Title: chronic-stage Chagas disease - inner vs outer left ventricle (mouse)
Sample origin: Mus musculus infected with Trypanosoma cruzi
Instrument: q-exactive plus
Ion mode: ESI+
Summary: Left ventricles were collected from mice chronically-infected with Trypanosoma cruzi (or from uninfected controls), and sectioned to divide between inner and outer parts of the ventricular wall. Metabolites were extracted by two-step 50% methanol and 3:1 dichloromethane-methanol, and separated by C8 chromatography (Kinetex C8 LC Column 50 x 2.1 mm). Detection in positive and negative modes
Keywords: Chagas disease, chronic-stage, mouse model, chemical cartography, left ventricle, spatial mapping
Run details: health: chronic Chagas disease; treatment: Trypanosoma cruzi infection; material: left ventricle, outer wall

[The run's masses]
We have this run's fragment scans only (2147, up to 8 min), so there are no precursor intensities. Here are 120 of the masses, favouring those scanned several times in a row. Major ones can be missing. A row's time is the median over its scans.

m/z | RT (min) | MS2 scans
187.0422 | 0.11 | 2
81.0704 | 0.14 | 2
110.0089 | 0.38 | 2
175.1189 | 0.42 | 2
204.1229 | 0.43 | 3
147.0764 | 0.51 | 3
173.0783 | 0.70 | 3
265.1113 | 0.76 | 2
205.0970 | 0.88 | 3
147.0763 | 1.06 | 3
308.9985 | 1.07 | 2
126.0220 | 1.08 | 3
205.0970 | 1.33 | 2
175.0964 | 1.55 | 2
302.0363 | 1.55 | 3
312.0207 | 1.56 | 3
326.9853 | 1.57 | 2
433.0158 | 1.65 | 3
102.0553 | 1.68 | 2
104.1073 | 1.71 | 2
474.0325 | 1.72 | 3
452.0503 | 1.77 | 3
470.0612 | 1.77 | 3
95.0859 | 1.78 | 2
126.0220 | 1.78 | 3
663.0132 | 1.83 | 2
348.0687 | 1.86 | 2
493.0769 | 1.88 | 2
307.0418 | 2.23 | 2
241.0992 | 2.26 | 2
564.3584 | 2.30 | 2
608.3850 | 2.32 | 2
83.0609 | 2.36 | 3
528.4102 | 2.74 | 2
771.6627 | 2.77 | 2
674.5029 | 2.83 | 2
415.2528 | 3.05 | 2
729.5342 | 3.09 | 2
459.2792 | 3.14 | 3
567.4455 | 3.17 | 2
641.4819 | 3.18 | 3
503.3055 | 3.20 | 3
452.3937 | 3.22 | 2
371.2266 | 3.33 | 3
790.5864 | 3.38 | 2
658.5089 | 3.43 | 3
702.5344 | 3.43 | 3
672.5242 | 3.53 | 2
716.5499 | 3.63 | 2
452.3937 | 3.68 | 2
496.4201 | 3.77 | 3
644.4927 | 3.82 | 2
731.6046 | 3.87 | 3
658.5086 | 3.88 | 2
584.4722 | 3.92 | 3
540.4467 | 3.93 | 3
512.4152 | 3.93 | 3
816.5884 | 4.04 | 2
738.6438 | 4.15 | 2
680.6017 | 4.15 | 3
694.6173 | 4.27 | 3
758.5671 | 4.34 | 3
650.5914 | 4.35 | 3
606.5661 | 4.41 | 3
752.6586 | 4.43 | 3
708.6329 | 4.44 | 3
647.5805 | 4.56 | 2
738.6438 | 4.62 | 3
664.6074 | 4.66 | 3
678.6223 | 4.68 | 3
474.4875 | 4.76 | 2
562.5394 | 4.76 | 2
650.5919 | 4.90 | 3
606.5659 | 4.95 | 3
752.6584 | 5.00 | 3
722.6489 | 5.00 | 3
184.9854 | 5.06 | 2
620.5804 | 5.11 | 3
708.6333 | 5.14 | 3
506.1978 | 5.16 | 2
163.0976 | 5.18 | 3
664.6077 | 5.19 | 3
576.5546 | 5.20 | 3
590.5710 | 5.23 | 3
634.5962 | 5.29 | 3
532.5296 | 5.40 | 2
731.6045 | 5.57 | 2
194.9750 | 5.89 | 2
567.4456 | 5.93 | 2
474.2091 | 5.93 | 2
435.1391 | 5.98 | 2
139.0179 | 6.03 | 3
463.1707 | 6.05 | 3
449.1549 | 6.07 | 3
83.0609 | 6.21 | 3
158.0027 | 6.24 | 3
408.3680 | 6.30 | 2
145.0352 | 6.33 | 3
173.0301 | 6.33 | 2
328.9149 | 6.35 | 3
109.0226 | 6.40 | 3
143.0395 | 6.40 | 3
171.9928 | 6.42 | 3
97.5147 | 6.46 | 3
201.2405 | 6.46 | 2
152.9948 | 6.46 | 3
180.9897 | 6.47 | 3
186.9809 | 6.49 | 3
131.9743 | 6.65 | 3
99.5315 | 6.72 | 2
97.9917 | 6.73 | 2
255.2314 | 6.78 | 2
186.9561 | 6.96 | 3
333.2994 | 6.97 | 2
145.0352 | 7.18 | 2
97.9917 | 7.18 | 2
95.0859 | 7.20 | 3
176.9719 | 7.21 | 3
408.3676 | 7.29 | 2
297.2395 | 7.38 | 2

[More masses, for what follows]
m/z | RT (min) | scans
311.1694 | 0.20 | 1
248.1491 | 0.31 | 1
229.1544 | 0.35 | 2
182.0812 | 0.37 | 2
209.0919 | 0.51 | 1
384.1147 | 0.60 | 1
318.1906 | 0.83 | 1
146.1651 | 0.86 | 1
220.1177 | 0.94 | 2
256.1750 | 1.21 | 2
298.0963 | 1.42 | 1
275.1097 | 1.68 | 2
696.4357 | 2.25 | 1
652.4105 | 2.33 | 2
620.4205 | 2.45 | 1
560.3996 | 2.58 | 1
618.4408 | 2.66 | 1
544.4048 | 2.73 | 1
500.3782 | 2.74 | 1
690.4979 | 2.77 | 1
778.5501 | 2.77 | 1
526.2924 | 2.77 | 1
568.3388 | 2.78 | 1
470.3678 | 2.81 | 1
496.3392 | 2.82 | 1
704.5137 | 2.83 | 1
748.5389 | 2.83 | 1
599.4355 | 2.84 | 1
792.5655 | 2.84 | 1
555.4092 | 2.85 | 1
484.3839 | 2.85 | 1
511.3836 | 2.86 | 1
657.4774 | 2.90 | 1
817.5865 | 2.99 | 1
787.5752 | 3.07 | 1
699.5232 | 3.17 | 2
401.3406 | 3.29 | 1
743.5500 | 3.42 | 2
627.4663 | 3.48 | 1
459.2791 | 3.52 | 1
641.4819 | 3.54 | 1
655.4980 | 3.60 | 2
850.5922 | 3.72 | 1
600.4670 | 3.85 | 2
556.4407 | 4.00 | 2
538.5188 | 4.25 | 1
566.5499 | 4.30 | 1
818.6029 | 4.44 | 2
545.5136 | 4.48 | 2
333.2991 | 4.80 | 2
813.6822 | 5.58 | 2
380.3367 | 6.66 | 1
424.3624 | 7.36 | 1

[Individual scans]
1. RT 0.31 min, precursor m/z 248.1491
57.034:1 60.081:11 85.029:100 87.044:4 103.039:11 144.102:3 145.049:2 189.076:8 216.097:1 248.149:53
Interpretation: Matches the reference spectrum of CAR 4:0;O: C11H21NO5, ion [M+H]+. Only the carbons, unsaturation and extra oxygens of the chain are known.
Peak formulas, by exact mass:
248.149: C11H22NO5+ precursor
189.076: C8H13O5+ loss of C3H9N
144.102: C7H14NO2+ loss of C4H8O3
103.039: C4H7O3+ loss of C7H15NO2
85.029: C4H5O2+ loss of C7H17NO3
60.081: C3H10N+ loss of C8H12O5

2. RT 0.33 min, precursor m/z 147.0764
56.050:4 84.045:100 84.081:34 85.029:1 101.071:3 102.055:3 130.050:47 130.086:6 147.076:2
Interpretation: Glutamine, C5H10N2O3, [M+H]+, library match (level 2). SMILES N=C(O)CCC(N)C(=O)O A positional isomer or stereoisomer could give the same spectrum.
Peak formulas, by exact mass:
147.076: C5H11N2O3+ precursor
130.050: C5H8NO3+ loss of NH3
102.055: C4H8NO2+ loss of CH3NO
101.071: C4H9N2O+ loss of CH2O2
85.029: C4H5O2+ loss of CH6N2O
84.045: C4H6NO+ loss of CH5NO2
56.050: C3H6N+ loss of C2H5NO3

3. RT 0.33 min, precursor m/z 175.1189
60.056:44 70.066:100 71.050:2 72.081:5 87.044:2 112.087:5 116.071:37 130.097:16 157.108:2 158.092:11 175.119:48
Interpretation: Putatively Arginine (C6H14N4O2, [M+H]+): N=C(N)NCCCC(N)C(=O)O Stereochemistry is not determined.
Peak formulas, by exact mass:
175.119: C6H15N4O2+ precursor
158.092: C6H12N3O2+ loss of NH3
130.097: C5H12N3O+ loss of CH3NO
116.071: C5H10NO2+ from *CCCC(N)C(=O)O
112.087: C5H10N3+ loss of CH5NO2
72.081: C4H10N+ loss of C2H5N3O2
71.050: C4H7O+ loss of C2H8N4O
70.066: C4H8N+ loss of C2H7N3O2

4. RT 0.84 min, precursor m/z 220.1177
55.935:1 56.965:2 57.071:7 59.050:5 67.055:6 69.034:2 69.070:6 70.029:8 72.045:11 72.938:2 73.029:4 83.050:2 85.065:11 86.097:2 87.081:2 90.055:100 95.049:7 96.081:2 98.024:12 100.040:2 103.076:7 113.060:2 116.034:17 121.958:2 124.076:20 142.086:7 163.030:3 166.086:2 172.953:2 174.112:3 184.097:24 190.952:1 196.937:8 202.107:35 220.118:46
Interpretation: Putatively pantothenic acid (C9H17NO5, [M+H]+): CC(C)(CO)C(O)C(=O)NCCC(=O)O.
Peak formulas, by exact mass:
220.118: C9H18NO5+ precursor
202.107: C9H16NO4+ loss of H2O
184.097: C9H14NO3+ loss of 2 H2O
174.112: C8H16NO3+ loss of CH2O2
166.086: C9H12NO2+ loss of 3 H2O
142.086: C7H12NO2+ loss of C2H6O3
124.076: C7H10NO+
116.034: C4H6NO3+ from *C(=O)NCCC(=O)O
113.060: C6H9O2+ loss of C3H9NO3
103.076: C5H11O2+ from *C(O)C(C)(C)CO
100.040: C4H6NO2+ loss of C5H12O3
98.024: C4H4NO2+
96.081: C6H10N+ loss of C3H8O5
95.049: C6H7O+
90.055: C3H8NO2+ loss of C6H10O3
87.081: C5H11O+ loss of C4H7NO4
86.097: C5H12N+ loss of C4H6O5
85.065: C5H9O+ loss of C4H9NO4
83.050: C5H7O+ loss of C4H11NO4
73.029: C3H5O2+ loss of C6H13NO3
72.045: C3H6NO+ loss of C6H12O4
70.029: C3H4NO+ loss of C6H14O4
69.070: C5H9+ loss of C4H9NO5
67.055: C5H7+ loss of C4H11NO5
59.050: C3H7O+ loss of C6H11NO4
57.071: C4H9+ loss of C5H9NO5

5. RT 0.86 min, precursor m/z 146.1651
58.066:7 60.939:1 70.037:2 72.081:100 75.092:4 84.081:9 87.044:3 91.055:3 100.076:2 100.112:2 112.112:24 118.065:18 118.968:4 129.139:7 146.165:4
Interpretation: Neutral formula C7H19N3 ([M+H]+); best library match spermidine, SMILES NCCCCNCCCN. No standard was run, so an isomer is possible.
Peak formulas, by exact mass:
146.165: C7H20N3+ precursor
129.139: C7H17N2+ loss of NH3
75.092: C3H11N2+ loss of C4H9N
72.081: C4H10N+ from *CCCCN
58.066: C3H8N+ loss of C4H12N2

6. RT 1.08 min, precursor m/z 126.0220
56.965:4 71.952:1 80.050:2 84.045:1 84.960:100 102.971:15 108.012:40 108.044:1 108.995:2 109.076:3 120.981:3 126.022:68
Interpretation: [M+H]+ of C2H7NO3S: Taurine, NCCS(=O)(=O)O. Much of the strong signal is not assigned to this ion.

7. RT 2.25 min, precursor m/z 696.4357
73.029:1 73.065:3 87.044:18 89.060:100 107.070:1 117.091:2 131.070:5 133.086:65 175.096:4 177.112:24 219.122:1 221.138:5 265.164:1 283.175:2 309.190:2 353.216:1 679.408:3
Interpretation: [M+NH4]+ of C30H62O16, probably HO-PEG15-OH, OCCOCCOCCOCCOCCOCCOCCOCCOCCOCCOCCOCCOCCOCCOCCO.
Peak formulas, by exact mass:
221.138: C10H21O5+ from *CCOCCOCCOCCOCCO
175.096: C8H15O4+
131.070: C6H11O3+
89.060: C4H9O2+ from *CCOCCO
87.044: C4H7O2+
Ranked candidates for C30H62O16 [M+NH4]+:
HO-PEG15-OH, OCCOCCOCCOCCOCCOCCOCCOCCOCCOCCOCCOCCOCCOCCOCCO, p=89%
something else, p=11%

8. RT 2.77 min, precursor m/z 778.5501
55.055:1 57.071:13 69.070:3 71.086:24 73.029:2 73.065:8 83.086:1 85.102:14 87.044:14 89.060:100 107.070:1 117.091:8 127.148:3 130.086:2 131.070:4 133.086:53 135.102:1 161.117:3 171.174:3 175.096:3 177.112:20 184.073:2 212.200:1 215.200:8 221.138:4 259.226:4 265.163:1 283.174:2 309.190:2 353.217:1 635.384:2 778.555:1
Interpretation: Tentatively CCCCCCCCCOCCOCCOCCOCCOCCOCCOCCOCCOCCOCCOCCOCCOCCOCCO or a related isomer (C37H76O15, [M+NH4]+).
Peak formulas, by exact mass:
778.555: C37H80NO15+ precursor
259.226: C15H31O3+
221.138: C10H21O5+
215.200: C13H27O2+
131.070: C6H11O3+
117.091: C6H13O2+
89.060: C4H9O2+
87.044: C4H7O2+
85.102: C6H13+
73.065: C4H9O+
71.086: C5H11+
57.071: C4H9+
Ranked candidates for C37H76O15 [M+NH4]+:
CCCCCCCCCOCCOCCOCCOCCOCCOCCOCCOCCOCCOCCOCCOCCOCCOCCO, p=38%
something else, p=62%

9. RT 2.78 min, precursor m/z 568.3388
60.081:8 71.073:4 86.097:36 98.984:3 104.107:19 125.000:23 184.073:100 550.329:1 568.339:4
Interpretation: [M+H]+ of LPC 22:6, C30H50NO7P (rule-based lipid annotation). Double-bond position and branching are not determined.
Peak formulas, by exact mass:
568.339: C30H51NO7P+ precursor
184.073: C5H15NO4P+
125.000: C2H6O4P+
104.107: C5H14NO+
86.097: C5H12N+
60.081: C3H10N+

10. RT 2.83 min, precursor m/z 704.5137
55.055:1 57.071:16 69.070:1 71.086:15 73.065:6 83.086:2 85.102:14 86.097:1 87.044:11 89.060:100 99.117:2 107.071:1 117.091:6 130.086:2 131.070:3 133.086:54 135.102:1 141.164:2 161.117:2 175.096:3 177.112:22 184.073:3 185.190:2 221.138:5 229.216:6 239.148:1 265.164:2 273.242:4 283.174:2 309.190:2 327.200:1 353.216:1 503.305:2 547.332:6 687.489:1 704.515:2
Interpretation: Tentatively CCCCCCCCCCOCCOCCOCCOCCOCCOCCOCCOCCOCCOCCOCCOCCO or a related isomer (C34H70O13, [M+NH4]+).
Peak formulas, by exact mass:
704.515: C34H74NO13+ precursor
547.332: C24H51O13+ loss of C10H23N
229.216: C14H29O2+
221.138: C10H21O5+
117.091: C6H13O2+
89.060: C4H9O2+
87.044: C4H7O2+
85.102: C6H13+
73.065: C4H9O+
71.086: C5H11+
57.071: C4H9+

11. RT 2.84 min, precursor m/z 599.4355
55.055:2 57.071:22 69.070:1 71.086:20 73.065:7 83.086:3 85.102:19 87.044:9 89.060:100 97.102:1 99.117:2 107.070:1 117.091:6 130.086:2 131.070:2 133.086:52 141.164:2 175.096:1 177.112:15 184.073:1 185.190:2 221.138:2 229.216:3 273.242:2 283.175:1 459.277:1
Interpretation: Tentatively CCCCCCCCCCOCCOCCOCCOCCOCCOCCOCCOCCOCCOCCO or a related isomer (C30H62O11, [M+H]+).
Peak formulas, by exact mass:
117.091: C6H13O2+
89.060: C4H9O2+
87.044: C4H7O2+
85.102: C6H13+
73.065: C4H9O+
71.086: C5H11+
57.071: C4H9+

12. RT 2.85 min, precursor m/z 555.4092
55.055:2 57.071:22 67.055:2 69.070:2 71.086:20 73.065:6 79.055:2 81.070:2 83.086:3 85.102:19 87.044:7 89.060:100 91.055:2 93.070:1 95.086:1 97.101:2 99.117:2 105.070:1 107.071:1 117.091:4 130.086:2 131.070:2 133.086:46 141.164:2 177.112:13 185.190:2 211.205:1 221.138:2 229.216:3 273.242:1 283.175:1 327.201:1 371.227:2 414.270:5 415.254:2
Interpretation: Tentatively CCCCCCCCCCOCCOCCOCCOCCOCCOCCOCCOCCOCCO or a related isomer (C28H58O10, [M+H]+). Class: Organooxygen compounds.
Peak formulas, by exact mass:
117.091: C6H13O2+
89.060: C4H9O2+
87.044: C4H7O2+
85.102: C6H13+
73.065: C4H9O+
71.086: C5H11+
57.071: C4H9+

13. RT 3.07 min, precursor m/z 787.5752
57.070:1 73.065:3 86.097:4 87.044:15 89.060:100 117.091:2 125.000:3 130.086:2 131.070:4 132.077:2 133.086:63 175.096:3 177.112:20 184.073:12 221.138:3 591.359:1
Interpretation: Tentatively CCCCCCCCCCCCCCOCCOCCOCCOCCOCCOCCOCCOCCOCCOCCOCCOCCOCCO or a related isomer (C40H82O14, [M+H]+). Class: Organooxygen compounds.
Peak formulas, by exact mass:
131.070: C6H11O3+
89.060: C4H9O2+
87.044: C4H7O2+

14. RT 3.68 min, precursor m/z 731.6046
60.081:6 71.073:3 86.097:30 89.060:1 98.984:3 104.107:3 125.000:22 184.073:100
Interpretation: Fragments are those of a sphingomyelin. Mass fits SM 36:1;O2, C41H83N2O6P, as [M+H]+.
Peak formulas, by exact mass:
184.073: C5H15NO4P+
125.000: C2H6O4P+
86.097: C5H12N+
60.081: C3H10N+

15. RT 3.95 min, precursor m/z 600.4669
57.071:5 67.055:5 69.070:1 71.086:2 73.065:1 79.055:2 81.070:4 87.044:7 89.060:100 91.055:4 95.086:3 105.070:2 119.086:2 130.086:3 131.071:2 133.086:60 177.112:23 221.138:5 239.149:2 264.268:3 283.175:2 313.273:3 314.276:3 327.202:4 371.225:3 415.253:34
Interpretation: Likely Polidocanol, CCCCCCCCCCCCOCCOCCOCCOCCOCCOCCOCCOCCOCCO or a close isomer (C30H62O10, [M+NH4]+). Class: Organooxygen compounds.
Peak formulas, by exact mass:
415.253: C18H39O10+ loss of C12H27N
221.138: C10H21O5+
89.060: C4H9O2+
87.044: C4H7O2+
67.055: C5H7+
57.071: C4H9+

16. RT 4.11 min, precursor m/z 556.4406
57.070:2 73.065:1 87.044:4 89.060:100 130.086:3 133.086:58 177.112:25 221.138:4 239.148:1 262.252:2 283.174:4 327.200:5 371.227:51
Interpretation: Likely Octaethylene glycol monododecyl ether, CCCCCCCCCCCCOCCOCCOCCOCCOCCOCCOCCOCCO or a close isomer (C28H58O9, [M+NH4]+).
Peak formulas, by exact mass:
371.227: C16H35O9+ loss of C12H27N
221.138: C10H21O5+
89.060: C4H9O2+
87.044: C4H7O2+

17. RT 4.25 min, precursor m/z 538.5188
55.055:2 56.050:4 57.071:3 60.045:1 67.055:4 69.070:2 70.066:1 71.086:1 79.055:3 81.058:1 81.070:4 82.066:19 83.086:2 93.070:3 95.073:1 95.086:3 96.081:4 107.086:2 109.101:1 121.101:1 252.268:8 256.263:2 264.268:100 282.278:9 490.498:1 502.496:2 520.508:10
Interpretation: Lipid: Cer 18:1;O2/16:0 (C34H67NO3, [M+H]+). Double-bond positions are not determined.
Peak formulas, by exact mass:
520.508: C34H66NO2+ loss of H2O
282.278: C18H36NO+
264.268: C18H34N+
252.268: C17H34N+
96.081: C6H10N+
82.066: C5H8N+
67.055: C5H7+

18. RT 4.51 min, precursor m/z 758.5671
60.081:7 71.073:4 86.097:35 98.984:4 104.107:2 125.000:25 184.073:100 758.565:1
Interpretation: [M+H]+ of PC 34:2, C42H80NO8P (rule-based lipid annotation).
Peak formulas, by exact mass:
758.565: C42H81NO8P+ precursor
184.073: C5H15NO4P+
125.000: C2H6O4P+
98.984: H4O4P+
86.097: C5H12N+
60.081: C3H10N+

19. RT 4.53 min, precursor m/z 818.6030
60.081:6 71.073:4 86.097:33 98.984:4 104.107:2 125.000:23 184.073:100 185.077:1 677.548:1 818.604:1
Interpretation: ether phosphatidylcholine; PC O-40:7; C48H84NO7P; [M+H]+.
Peak formulas, by exact mass:
818.604: C48H85NO7P+ precursor
184.073: C5H15NO4P+
125.000: C2H6O4P+
86.097: C5H12N+
60.081: C3H10N+

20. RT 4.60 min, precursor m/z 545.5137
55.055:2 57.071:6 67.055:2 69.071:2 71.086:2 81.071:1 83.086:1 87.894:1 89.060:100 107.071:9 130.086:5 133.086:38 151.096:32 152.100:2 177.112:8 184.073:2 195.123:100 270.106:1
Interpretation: Tentatively 2-[2-[2-(2-pentacosoxyethoxy)ethoxy]ethoxy]ethanol, CCCCCCCCCCCCCCCCCCCCCCCCCOCCOCCOCCOCCO or a related isomer (C33H68O5, [M+H]+).
Peak formulas, by exact mass:
195.123: C8H19O5+
151.096: C6H15O4+
107.071: C4H11O3+
57.071: C4H9+

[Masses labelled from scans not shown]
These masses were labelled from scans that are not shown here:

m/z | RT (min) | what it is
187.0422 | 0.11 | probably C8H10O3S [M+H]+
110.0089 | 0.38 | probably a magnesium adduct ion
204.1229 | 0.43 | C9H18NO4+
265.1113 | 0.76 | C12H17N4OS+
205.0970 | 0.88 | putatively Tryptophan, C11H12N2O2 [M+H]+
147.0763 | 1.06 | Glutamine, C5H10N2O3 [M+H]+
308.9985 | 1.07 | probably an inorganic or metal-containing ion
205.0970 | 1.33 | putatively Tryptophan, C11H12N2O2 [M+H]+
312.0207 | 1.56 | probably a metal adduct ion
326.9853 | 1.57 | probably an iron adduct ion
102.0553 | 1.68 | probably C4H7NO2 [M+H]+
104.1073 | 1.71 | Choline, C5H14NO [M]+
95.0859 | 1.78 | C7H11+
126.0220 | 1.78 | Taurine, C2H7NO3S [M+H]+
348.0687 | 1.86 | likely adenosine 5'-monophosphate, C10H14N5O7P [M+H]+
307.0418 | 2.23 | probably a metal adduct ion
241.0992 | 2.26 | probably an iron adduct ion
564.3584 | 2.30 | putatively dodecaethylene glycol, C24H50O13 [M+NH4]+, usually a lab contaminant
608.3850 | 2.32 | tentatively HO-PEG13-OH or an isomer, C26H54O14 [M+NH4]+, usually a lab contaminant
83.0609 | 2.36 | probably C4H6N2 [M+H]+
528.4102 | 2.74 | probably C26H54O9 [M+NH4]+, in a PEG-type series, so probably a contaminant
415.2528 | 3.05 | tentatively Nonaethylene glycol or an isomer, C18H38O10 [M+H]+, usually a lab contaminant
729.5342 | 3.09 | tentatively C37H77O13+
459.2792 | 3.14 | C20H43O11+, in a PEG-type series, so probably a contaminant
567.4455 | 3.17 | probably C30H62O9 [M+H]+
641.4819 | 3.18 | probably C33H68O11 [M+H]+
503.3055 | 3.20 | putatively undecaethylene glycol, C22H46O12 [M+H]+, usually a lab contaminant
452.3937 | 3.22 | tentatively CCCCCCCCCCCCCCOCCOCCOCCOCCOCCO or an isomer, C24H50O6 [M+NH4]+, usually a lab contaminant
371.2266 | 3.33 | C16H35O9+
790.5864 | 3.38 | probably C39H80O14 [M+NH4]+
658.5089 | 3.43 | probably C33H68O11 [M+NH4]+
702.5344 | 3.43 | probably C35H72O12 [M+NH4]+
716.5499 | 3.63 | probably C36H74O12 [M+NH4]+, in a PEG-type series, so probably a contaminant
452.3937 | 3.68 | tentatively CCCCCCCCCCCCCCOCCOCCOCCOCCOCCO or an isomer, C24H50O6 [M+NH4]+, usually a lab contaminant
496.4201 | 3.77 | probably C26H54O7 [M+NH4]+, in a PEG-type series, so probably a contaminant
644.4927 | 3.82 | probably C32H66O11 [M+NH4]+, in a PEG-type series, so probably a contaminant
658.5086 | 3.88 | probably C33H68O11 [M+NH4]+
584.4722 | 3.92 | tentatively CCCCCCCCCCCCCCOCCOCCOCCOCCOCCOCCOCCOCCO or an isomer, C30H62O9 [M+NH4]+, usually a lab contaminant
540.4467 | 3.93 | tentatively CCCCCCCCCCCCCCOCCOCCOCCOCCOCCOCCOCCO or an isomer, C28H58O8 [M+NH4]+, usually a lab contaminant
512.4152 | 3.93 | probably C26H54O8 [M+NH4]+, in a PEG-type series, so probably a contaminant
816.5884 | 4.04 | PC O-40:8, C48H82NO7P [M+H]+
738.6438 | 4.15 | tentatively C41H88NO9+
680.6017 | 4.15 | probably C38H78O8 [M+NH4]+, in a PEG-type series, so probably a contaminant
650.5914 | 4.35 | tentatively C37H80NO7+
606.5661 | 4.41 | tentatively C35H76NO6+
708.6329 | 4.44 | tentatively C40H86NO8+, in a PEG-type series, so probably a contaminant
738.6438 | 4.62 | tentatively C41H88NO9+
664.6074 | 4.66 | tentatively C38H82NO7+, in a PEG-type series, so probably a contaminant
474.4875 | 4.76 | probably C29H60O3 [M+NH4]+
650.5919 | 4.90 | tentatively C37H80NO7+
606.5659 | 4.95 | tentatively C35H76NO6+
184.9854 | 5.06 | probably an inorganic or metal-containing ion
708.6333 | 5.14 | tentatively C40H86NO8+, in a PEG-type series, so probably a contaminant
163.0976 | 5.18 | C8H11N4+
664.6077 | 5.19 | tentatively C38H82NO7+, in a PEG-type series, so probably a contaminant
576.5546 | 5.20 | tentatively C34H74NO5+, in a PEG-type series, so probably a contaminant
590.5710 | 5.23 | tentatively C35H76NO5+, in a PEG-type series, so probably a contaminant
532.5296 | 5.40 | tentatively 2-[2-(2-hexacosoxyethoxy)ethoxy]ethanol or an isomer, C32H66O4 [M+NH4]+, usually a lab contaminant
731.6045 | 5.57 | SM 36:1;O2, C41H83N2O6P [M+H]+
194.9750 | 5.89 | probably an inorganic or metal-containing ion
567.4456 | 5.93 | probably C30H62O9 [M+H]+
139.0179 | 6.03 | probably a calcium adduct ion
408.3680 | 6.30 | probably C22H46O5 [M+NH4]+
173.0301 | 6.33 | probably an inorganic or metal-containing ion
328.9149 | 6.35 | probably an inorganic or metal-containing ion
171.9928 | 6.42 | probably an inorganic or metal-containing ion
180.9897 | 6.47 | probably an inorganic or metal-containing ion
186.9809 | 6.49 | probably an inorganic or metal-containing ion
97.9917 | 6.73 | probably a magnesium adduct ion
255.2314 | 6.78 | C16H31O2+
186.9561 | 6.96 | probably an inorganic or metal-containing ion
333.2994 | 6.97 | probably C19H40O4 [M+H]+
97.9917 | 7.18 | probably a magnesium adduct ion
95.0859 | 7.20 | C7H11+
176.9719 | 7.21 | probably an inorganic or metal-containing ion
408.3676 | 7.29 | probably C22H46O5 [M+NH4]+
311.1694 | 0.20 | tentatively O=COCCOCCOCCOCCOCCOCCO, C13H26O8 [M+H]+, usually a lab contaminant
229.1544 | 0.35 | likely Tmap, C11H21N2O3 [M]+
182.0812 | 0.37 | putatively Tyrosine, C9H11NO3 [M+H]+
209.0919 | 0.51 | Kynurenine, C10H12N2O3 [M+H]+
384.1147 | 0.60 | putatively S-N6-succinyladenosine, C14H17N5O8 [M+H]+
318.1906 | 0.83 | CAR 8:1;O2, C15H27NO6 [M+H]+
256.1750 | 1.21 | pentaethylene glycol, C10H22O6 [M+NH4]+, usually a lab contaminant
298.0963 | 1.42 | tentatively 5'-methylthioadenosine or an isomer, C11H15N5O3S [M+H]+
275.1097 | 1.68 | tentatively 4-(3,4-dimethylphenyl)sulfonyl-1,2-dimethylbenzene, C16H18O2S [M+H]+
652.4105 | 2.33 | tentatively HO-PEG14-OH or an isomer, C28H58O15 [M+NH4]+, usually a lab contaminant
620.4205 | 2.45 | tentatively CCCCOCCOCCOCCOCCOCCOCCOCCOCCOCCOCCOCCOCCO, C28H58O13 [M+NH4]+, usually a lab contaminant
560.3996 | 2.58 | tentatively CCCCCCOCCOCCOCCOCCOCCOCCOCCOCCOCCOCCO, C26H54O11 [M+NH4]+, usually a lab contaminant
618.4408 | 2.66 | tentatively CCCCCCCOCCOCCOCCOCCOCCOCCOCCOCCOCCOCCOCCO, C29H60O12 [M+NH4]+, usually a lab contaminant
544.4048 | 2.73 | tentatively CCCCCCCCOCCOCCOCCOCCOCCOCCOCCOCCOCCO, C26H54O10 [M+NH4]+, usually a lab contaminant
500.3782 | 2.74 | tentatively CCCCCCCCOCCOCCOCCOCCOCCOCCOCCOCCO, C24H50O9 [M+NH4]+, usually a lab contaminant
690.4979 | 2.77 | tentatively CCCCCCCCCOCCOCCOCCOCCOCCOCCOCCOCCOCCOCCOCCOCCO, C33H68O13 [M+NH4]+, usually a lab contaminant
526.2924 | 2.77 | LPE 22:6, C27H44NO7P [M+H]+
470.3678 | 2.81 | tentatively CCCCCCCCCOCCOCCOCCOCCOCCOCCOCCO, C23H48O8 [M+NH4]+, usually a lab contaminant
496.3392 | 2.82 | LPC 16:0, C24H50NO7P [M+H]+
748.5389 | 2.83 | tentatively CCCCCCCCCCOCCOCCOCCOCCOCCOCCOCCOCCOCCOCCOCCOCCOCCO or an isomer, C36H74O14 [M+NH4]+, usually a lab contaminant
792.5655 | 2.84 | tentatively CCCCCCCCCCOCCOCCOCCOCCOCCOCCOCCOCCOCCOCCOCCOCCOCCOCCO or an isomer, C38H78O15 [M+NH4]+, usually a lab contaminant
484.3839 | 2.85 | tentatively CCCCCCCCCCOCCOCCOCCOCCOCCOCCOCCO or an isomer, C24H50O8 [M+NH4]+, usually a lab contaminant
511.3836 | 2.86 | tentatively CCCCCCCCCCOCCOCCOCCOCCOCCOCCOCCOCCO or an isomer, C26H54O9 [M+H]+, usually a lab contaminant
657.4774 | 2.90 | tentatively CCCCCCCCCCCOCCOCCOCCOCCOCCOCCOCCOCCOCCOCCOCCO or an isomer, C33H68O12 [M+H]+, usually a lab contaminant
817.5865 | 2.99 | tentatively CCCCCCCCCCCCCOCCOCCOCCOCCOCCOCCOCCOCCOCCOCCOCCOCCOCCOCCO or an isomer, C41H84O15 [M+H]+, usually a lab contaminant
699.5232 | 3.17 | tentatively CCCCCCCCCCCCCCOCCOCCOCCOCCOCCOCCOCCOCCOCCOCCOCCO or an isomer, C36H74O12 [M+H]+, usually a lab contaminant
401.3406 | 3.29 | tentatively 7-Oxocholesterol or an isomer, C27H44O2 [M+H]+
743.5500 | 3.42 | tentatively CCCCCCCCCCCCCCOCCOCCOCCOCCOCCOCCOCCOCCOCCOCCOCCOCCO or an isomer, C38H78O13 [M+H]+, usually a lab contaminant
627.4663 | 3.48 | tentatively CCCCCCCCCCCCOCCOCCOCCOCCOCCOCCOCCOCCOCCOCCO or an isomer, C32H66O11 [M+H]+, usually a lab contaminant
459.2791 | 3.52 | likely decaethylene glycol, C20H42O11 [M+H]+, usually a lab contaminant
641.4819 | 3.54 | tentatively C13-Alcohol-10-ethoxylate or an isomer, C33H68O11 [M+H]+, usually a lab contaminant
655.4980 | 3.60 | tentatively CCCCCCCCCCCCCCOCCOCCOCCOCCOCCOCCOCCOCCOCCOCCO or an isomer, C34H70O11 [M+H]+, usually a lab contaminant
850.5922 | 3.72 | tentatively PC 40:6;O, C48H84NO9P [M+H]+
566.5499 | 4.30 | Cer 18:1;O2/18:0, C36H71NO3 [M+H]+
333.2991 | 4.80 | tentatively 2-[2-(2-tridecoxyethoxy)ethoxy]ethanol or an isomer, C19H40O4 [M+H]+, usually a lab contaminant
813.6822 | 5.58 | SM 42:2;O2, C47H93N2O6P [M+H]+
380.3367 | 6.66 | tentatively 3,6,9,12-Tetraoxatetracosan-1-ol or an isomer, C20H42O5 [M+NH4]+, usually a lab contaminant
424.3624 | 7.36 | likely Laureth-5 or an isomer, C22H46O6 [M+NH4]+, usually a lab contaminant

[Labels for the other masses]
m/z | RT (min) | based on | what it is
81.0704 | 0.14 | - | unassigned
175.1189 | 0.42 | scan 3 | putatively Arginine, C6H14N4O2 [M+H]+
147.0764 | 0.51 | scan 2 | putatively Glutamine, C5H10N2O3 [M+H]+
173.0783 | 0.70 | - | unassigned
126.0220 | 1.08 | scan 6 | likely Taurine, C2H7NO3S [M+H]+ (the spectrum may be mixed)
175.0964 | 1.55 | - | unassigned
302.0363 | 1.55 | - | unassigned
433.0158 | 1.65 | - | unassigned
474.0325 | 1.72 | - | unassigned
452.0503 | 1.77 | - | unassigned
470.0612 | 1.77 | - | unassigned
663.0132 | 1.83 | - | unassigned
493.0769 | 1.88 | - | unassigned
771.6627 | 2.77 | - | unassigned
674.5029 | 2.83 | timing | probably [M+NH4]+ of the molecule that gives 657.4774 (C33H68O12), usually a lab contaminant
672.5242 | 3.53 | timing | probably [M+NH4]+ of the molecule that gives 655.4980 (C34H70O11), usually a lab contaminant
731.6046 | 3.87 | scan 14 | SM 36:1;O2, C41H83N2O6P [M+H]+
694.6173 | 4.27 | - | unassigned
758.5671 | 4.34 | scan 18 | PC 34:2, C42H80NO8P [M+H]+
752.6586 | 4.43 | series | probably an ethoxylated polymer, in a series 44.026 Da apart in neutral mass
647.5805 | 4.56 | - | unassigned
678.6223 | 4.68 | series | probably an ethoxylated polymer, in a series 44.026 Da apart in neutral mass
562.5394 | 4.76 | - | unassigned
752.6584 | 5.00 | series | probably an ethoxylated polymer, in a series 44.026 Da apart in neutral mass
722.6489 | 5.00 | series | probably an ethoxylated polymer, in a series 44.026 Da apart in neutral mass
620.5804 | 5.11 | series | probably an ethoxylated polymer, in a series 44.026 Da apart in neutral mass
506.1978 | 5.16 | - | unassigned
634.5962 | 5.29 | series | probably an ethoxylated polymer, in a series 44.026 Da apart in neutral mass
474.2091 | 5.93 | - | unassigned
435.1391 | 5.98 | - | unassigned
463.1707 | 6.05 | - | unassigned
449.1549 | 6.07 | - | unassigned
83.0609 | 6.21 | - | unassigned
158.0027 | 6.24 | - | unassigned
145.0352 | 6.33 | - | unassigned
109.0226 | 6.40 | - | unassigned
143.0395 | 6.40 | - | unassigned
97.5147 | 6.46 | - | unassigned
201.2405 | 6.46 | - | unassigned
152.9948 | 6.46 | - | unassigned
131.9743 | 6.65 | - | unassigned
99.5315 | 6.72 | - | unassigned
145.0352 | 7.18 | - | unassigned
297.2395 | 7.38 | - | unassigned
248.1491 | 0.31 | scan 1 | putatively CAR 4:0;O, C11H21NO5 [M+H]+
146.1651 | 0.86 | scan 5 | putatively spermidine, C7H19N3 [M+H]+
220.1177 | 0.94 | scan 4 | putatively pantothenic acid, C9H17NO5 [M+H]+
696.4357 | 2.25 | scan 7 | likely HO-PEG15-OH, C30H62O16 [M+NH4]+, usually a lab contaminant
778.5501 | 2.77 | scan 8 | tentatively CCCCCCCCCOCCOCCOCCOCCOCCOCCOCCOCCOCCOCCOCCOCCOCCOCCO or an isomer, C37H76O15 [M+NH4]+, usually a lab contaminant
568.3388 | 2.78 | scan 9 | LPC 22:6, C30H50NO7P [M+H]+
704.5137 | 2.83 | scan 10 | tentatively CCCCCCCCCCOCCOCCOCCOCCOCCOCCOCCOCCOCCOCCOCCOCCO or an isomer, C34H70O13 [M+NH4]+, usually a lab contaminant
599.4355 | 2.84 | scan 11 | tentatively CCCCCCCCCCOCCOCCOCCOCCOCCOCCOCCOCCOCCOCCO or an isomer, C30H62O11 [M+H]+, usually a lab contaminant
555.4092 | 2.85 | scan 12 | tentatively CCCCCCCCCCOCCOCCOCCOCCOCCOCCOCCOCCOCCO or an isomer, C28H58O10 [M+H]+, usually a lab contaminant
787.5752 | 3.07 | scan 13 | tentatively CCCCCCCCCCCCCCOCCOCCOCCOCCOCCOCCOCCOCCOCCOCCOCCOCCOCCO or an isomer, C40H82O14 [M+H]+, usually a lab contaminant
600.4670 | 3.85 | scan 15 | likely Polidocanol or an isomer, C30H62O10 [M+NH4]+, usually a lab contaminant
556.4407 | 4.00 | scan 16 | likely Octaethylene glycol monododecyl ether or an isomer, C28H58O9 [M+NH4]+, usually a lab contaminant
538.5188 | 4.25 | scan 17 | Cer 18:1;O2/16:0, C34H67NO3 [M+H]+
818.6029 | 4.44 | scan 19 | PC O-40:7, C48H84NO7P [M+H]+
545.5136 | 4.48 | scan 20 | tentatively 2-[2-[2-(2-pentacosoxyethoxy)ethoxy]ethoxy]ethanol or an isomer, C33H68O5 [M+H]+, usually a lab contaminant

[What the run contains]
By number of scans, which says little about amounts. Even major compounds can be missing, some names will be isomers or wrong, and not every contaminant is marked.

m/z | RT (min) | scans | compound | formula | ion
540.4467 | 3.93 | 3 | tentatively CCCCCCCCCCCCCCOCCOCCOCCOCCOCCOCCOCCO or an isomer, usually a lab contaminant | C28H58O8 | [M+NH4]+
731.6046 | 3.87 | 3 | SM 36:1;O2 | C41H83N2O6P | [M+H]+
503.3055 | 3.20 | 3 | putatively undecaethylene glycol, usually a lab contaminant | C22H46O12 | [M+H]+
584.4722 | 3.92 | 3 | tentatively CCCCCCCCCCCCCCOCCOCCOCCOCCOCCOCCOCCOCCO or an isomer, usually a lab contaminant | C30H62O9 | [M+NH4]+
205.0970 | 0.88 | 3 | putatively Tryptophan | C11H12N2O2 | [M+H]+
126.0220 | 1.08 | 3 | likely Taurine (the spectrum may be mixed) | C2H7NO3S | [M+H]+
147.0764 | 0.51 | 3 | putatively Glutamine | C5H10N2O3 | [M+H]+
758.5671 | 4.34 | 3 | PC 34:2 | C42H80NO8P | [M+H]+
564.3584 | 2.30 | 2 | putatively dodecaethylene glycol, usually a lab contaminant | C24H50O13 | [M+NH4]+
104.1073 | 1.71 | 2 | Choline | C5H14NO | [M]+
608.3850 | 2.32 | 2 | tentatively HO-PEG13-OH or an isomer, usually a lab contaminant | C26H54O14 | [M+NH4]+
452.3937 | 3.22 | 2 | tentatively CCCCCCCCCCCCCCOCCOCCOCCOCCOCCO or an isomer, usually a lab contaminant | C24H50O6 | [M+NH4]+
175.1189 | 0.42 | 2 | putatively Arginine | C6H14N4O2 | [M+H]+
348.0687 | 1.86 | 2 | likely adenosine 5'-monophosphate | C10H14N5O7P | [M+H]+
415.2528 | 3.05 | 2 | tentatively Nonaethylene glycol or an isomer, usually a lab contaminant | C18H38O10 | [M+H]+
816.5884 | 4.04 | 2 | PC O-40:8 | C48H82NO7P | [M+H]+
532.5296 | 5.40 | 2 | tentatively 2-[2-(2-hexacosoxyethoxy)ethoxy]ethanol or an isomer, usually a lab contaminant | C32H66O4 | [M+NH4]+
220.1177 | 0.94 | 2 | putatively pantothenic acid | C9H17NO5 | [M+H]+
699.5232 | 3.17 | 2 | tentatively CCCCCCCCCCCCCCOCCOCCOCCOCCOCCOCCOCCOCCOCCOCCOCCO or an isomer, usually a lab contaminant | C36H74O12 | [M+H]+
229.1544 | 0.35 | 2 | likely Tmap | C11H21N2O3 | [M]+
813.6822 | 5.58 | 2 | SM 42:2;O2 | C47H93N2O6P | [M+H]+
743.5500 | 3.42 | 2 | tentatively CCCCCCCCCCCCCCOCCOCCOCCOCCOCCOCCOCCOCCOCCOCCOCCOCCO or an isomer, usually a lab contaminant | C38H78O13 | [M+H]+
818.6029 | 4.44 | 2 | PC O-40:7 | C48H84NO7P | [M+H]+
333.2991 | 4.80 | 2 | tentatively 2-[2-(2-tridecoxyethoxy)ethoxy]ethanol or an isomer, usually a lab contaminant | C19H40O4 | [M+H]+
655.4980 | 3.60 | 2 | tentatively CCCCCCCCCCCCCCOCCOCCOCCOCCOCCOCCOCCOCCOCCOCCO or an isomer, usually a lab contaminant | C34H70O11 | [M+H]+
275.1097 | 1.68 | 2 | tentatively 4-(3,4-dimethylphenyl)sulfonyl-1,2-dimethylbenzene | C16H18O2S | [M+H]+
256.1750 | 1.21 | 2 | pentaethylene glycol, usually a lab contaminant | C10H22O6 | [M+NH4]+
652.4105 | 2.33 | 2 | tentatively HO-PEG14-OH or an isomer, usually a lab contaminant | C28H58O15 | [M+NH4]+
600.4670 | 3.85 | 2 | likely Polidocanol or an isomer, usually a lab contaminant | C30H62O10 | [M+NH4]+
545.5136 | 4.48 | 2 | tentatively 2-[2-[2-(2-pentacosoxyethoxy)ethoxy]ethoxy]ethanol or an isomer, usually a lab contaminant | C33H68O5 | [M+H]+
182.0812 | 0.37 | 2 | putatively Tyrosine | C9H11NO3 | [M+H]+
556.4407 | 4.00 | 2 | likely Octaethylene glycol monododecyl ether or an isomer, usually a lab contaminant | C28H58O9 | [M+NH4]+
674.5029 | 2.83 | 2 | tentatively CCCCCCCCCCCOCCOCCOCCOCCOCCOCCOCCOCCOCCOCCOCCO or an isomer, usually a lab contaminant | C33H68O12 | probably [M+NH4]+
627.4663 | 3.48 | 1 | tentatively CCCCCCCCCCCCOCCOCCOCCOCCOCCOCCOCCOCCOCCOCCO or an isomer, usually a lab contaminant | C32H66O11 | [M+H]+
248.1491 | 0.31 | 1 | putatively CAR 4:0;O | C11H21NO5 | [M+H]+
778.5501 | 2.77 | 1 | tentatively CCCCCCCCCOCCOCCOCCOCCOCCOCCOCCOCCOCCOCCOCCOCCOCCOCCO or an isomer, usually a lab contaminant | C37H76O15 | [M+NH4]+
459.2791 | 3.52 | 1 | likely decaethylene glycol, usually a lab contaminant | C20H42O11 | [M+H]+
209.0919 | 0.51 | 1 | Kynurenine | C10H12N2O3 | [M+H]+
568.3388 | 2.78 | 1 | LPC 22:6 | C30H50NO7P | [M+H]+
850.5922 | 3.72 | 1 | tentatively PC 40:6;O | C48H84NO9P | [M+H]+
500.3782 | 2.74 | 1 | tentatively CCCCCCCCOCCOCCOCCOCCOCCOCCOCCOCCO, usually a lab contaminant | C24H50O9 | [M+NH4]+
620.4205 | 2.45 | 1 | tentatively CCCCOCCOCCOCCOCCOCCOCCOCCOCCOCCOCCOCCOCCO, usually a lab contaminant | C28H58O13 | [M+NH4]+
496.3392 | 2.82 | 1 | LPC 16:0 | C24H50NO7P | [M+H]+
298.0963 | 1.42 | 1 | tentatively 5'-methylthioadenosine or an isomer | C11H15N5O3S | [M+H]+
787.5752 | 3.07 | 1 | tentatively CCCCCCCCCCCCCCOCCOCCOCCOCCOCCOCCOCCOCCOCCOCCOCCOCCOCCO or an isomer, usually a lab contaminant | C40H82O14 | [M+H]+
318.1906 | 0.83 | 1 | CAR 8:1;O2 | C15H27NO6 | [M+H]+
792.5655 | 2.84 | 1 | tentatively CCCCCCCCCCOCCOCCOCCOCCOCCOCCOCCOCCOCCOCCOCCOCCOCCOCCO or an isomer, usually a lab contaminant | C38H78O15 | [M+NH4]+
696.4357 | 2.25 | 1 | likely HO-PEG15-OH, usually a lab contaminant | C30H62O16 | [M+NH4]+
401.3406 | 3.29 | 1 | tentatively 7-Oxocholesterol or an isomer | C27H44O2 | [M+H]+
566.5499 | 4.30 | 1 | Cer 18:1;O2/18:0 | C36H71NO3 | [M+H]+
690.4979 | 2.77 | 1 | tentatively CCCCCCCCCOCCOCCOCCOCCOCCOCCOCCOCCOCCOCCOCCOCCO, usually a lab contaminant | C33H68O13 | [M+NH4]+
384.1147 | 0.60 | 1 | putatively S-N6-succinyladenosine | C14H17N5O8 | [M+H]+
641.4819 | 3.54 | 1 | tentatively C13-Alcohol-10-ethoxylate or an isomer, usually a lab contaminant | C33H68O11 | [M+H]+
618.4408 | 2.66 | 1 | tentatively CCCCCCCOCCOCCOCCOCCOCCOCCOCCOCCOCCOCCOCCO, usually a lab contaminant | C29H60O12 | [M+NH4]+
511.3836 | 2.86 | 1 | tentatively CCCCCCCCCCOCCOCCOCCOCCOCCOCCOCCOCCO or an isomer, usually a lab contaminant | C26H54O9 | [M+H]+
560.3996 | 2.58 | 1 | tentatively CCCCCCOCCOCCOCCOCCOCCOCCOCCOCCOCCOCCO, usually a lab contaminant | C26H54O11 | [M+NH4]+
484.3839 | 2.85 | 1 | tentatively CCCCCCCCCCOCCOCCOCCOCCOCCOCCOCCO or an isomer, usually a lab contaminant | C24H50O8 | [M+NH4]+
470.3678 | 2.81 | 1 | tentatively CCCCCCCCCOCCOCCOCCOCCOCCOCCOCCO, usually a lab contaminant | C23H48O8 | [M+NH4]+
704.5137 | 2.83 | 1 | tentatively CCCCCCCCCCOCCOCCOCCOCCOCCOCCOCCOCCOCCOCCOCCOCCO or an isomer, usually a lab contaminant | C34H70O13 | [M+NH4]+
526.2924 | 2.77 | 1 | LPE 22:6 | C27H44NO7P | [M+H]+
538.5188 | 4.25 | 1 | Cer 18:1;O2/16:0 | C34H67NO3 | [M+H]+
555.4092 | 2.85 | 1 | tentatively CCCCCCCCCCOCCOCCOCCOCCOCCOCCOCCOCCOCCO or an isomer, usually a lab contaminant | C28H58O10 | [M+H]+
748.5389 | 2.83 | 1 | tentatively CCCCCCCCCCOCCOCCOCCOCCOCCOCCOCCOCCOCCOCCOCCOCCOCCO or an isomer, usually a lab contaminant | C36H74O14 | [M+NH4]+
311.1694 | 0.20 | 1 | tentatively O=COCCOCCOCCOCCOCCOCCO, usually a lab contaminant | C13H26O8 | [M+H]+
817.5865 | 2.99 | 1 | tentatively CCCCCCCCCCCCCOCCOCCOCCOCCOCCOCCOCCOCCOCCOCCOCCOCCOCCOCCO or an isomer, usually a lab contaminant | C41H84O15 | [M+H]+
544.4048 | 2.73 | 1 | tentatively CCCCCCCCOCCOCCOCCOCCOCCOCCOCCOCCOCCO, usually a lab contaminant | C26H54O10 | [M+NH4]+
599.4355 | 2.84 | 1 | tentatively CCCCCCCCCCOCCOCCOCCOCCOCCOCCOCCOCCOCCOCCO or an isomer, usually a lab contaminant | C30H62O11 | [M+H]+
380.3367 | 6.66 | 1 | tentatively 3,6,9,12-Tetraoxatetracosan-1-ol or an isomer, usually a lab contaminant | C20H42O5 | [M+NH4]+
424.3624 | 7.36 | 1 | likely Laureth-5 or an isomer, usually a lab contaminant | C22H46O6 | [M+NH4]+
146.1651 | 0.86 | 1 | putatively spermidine | C7H19N3 | [M+H]+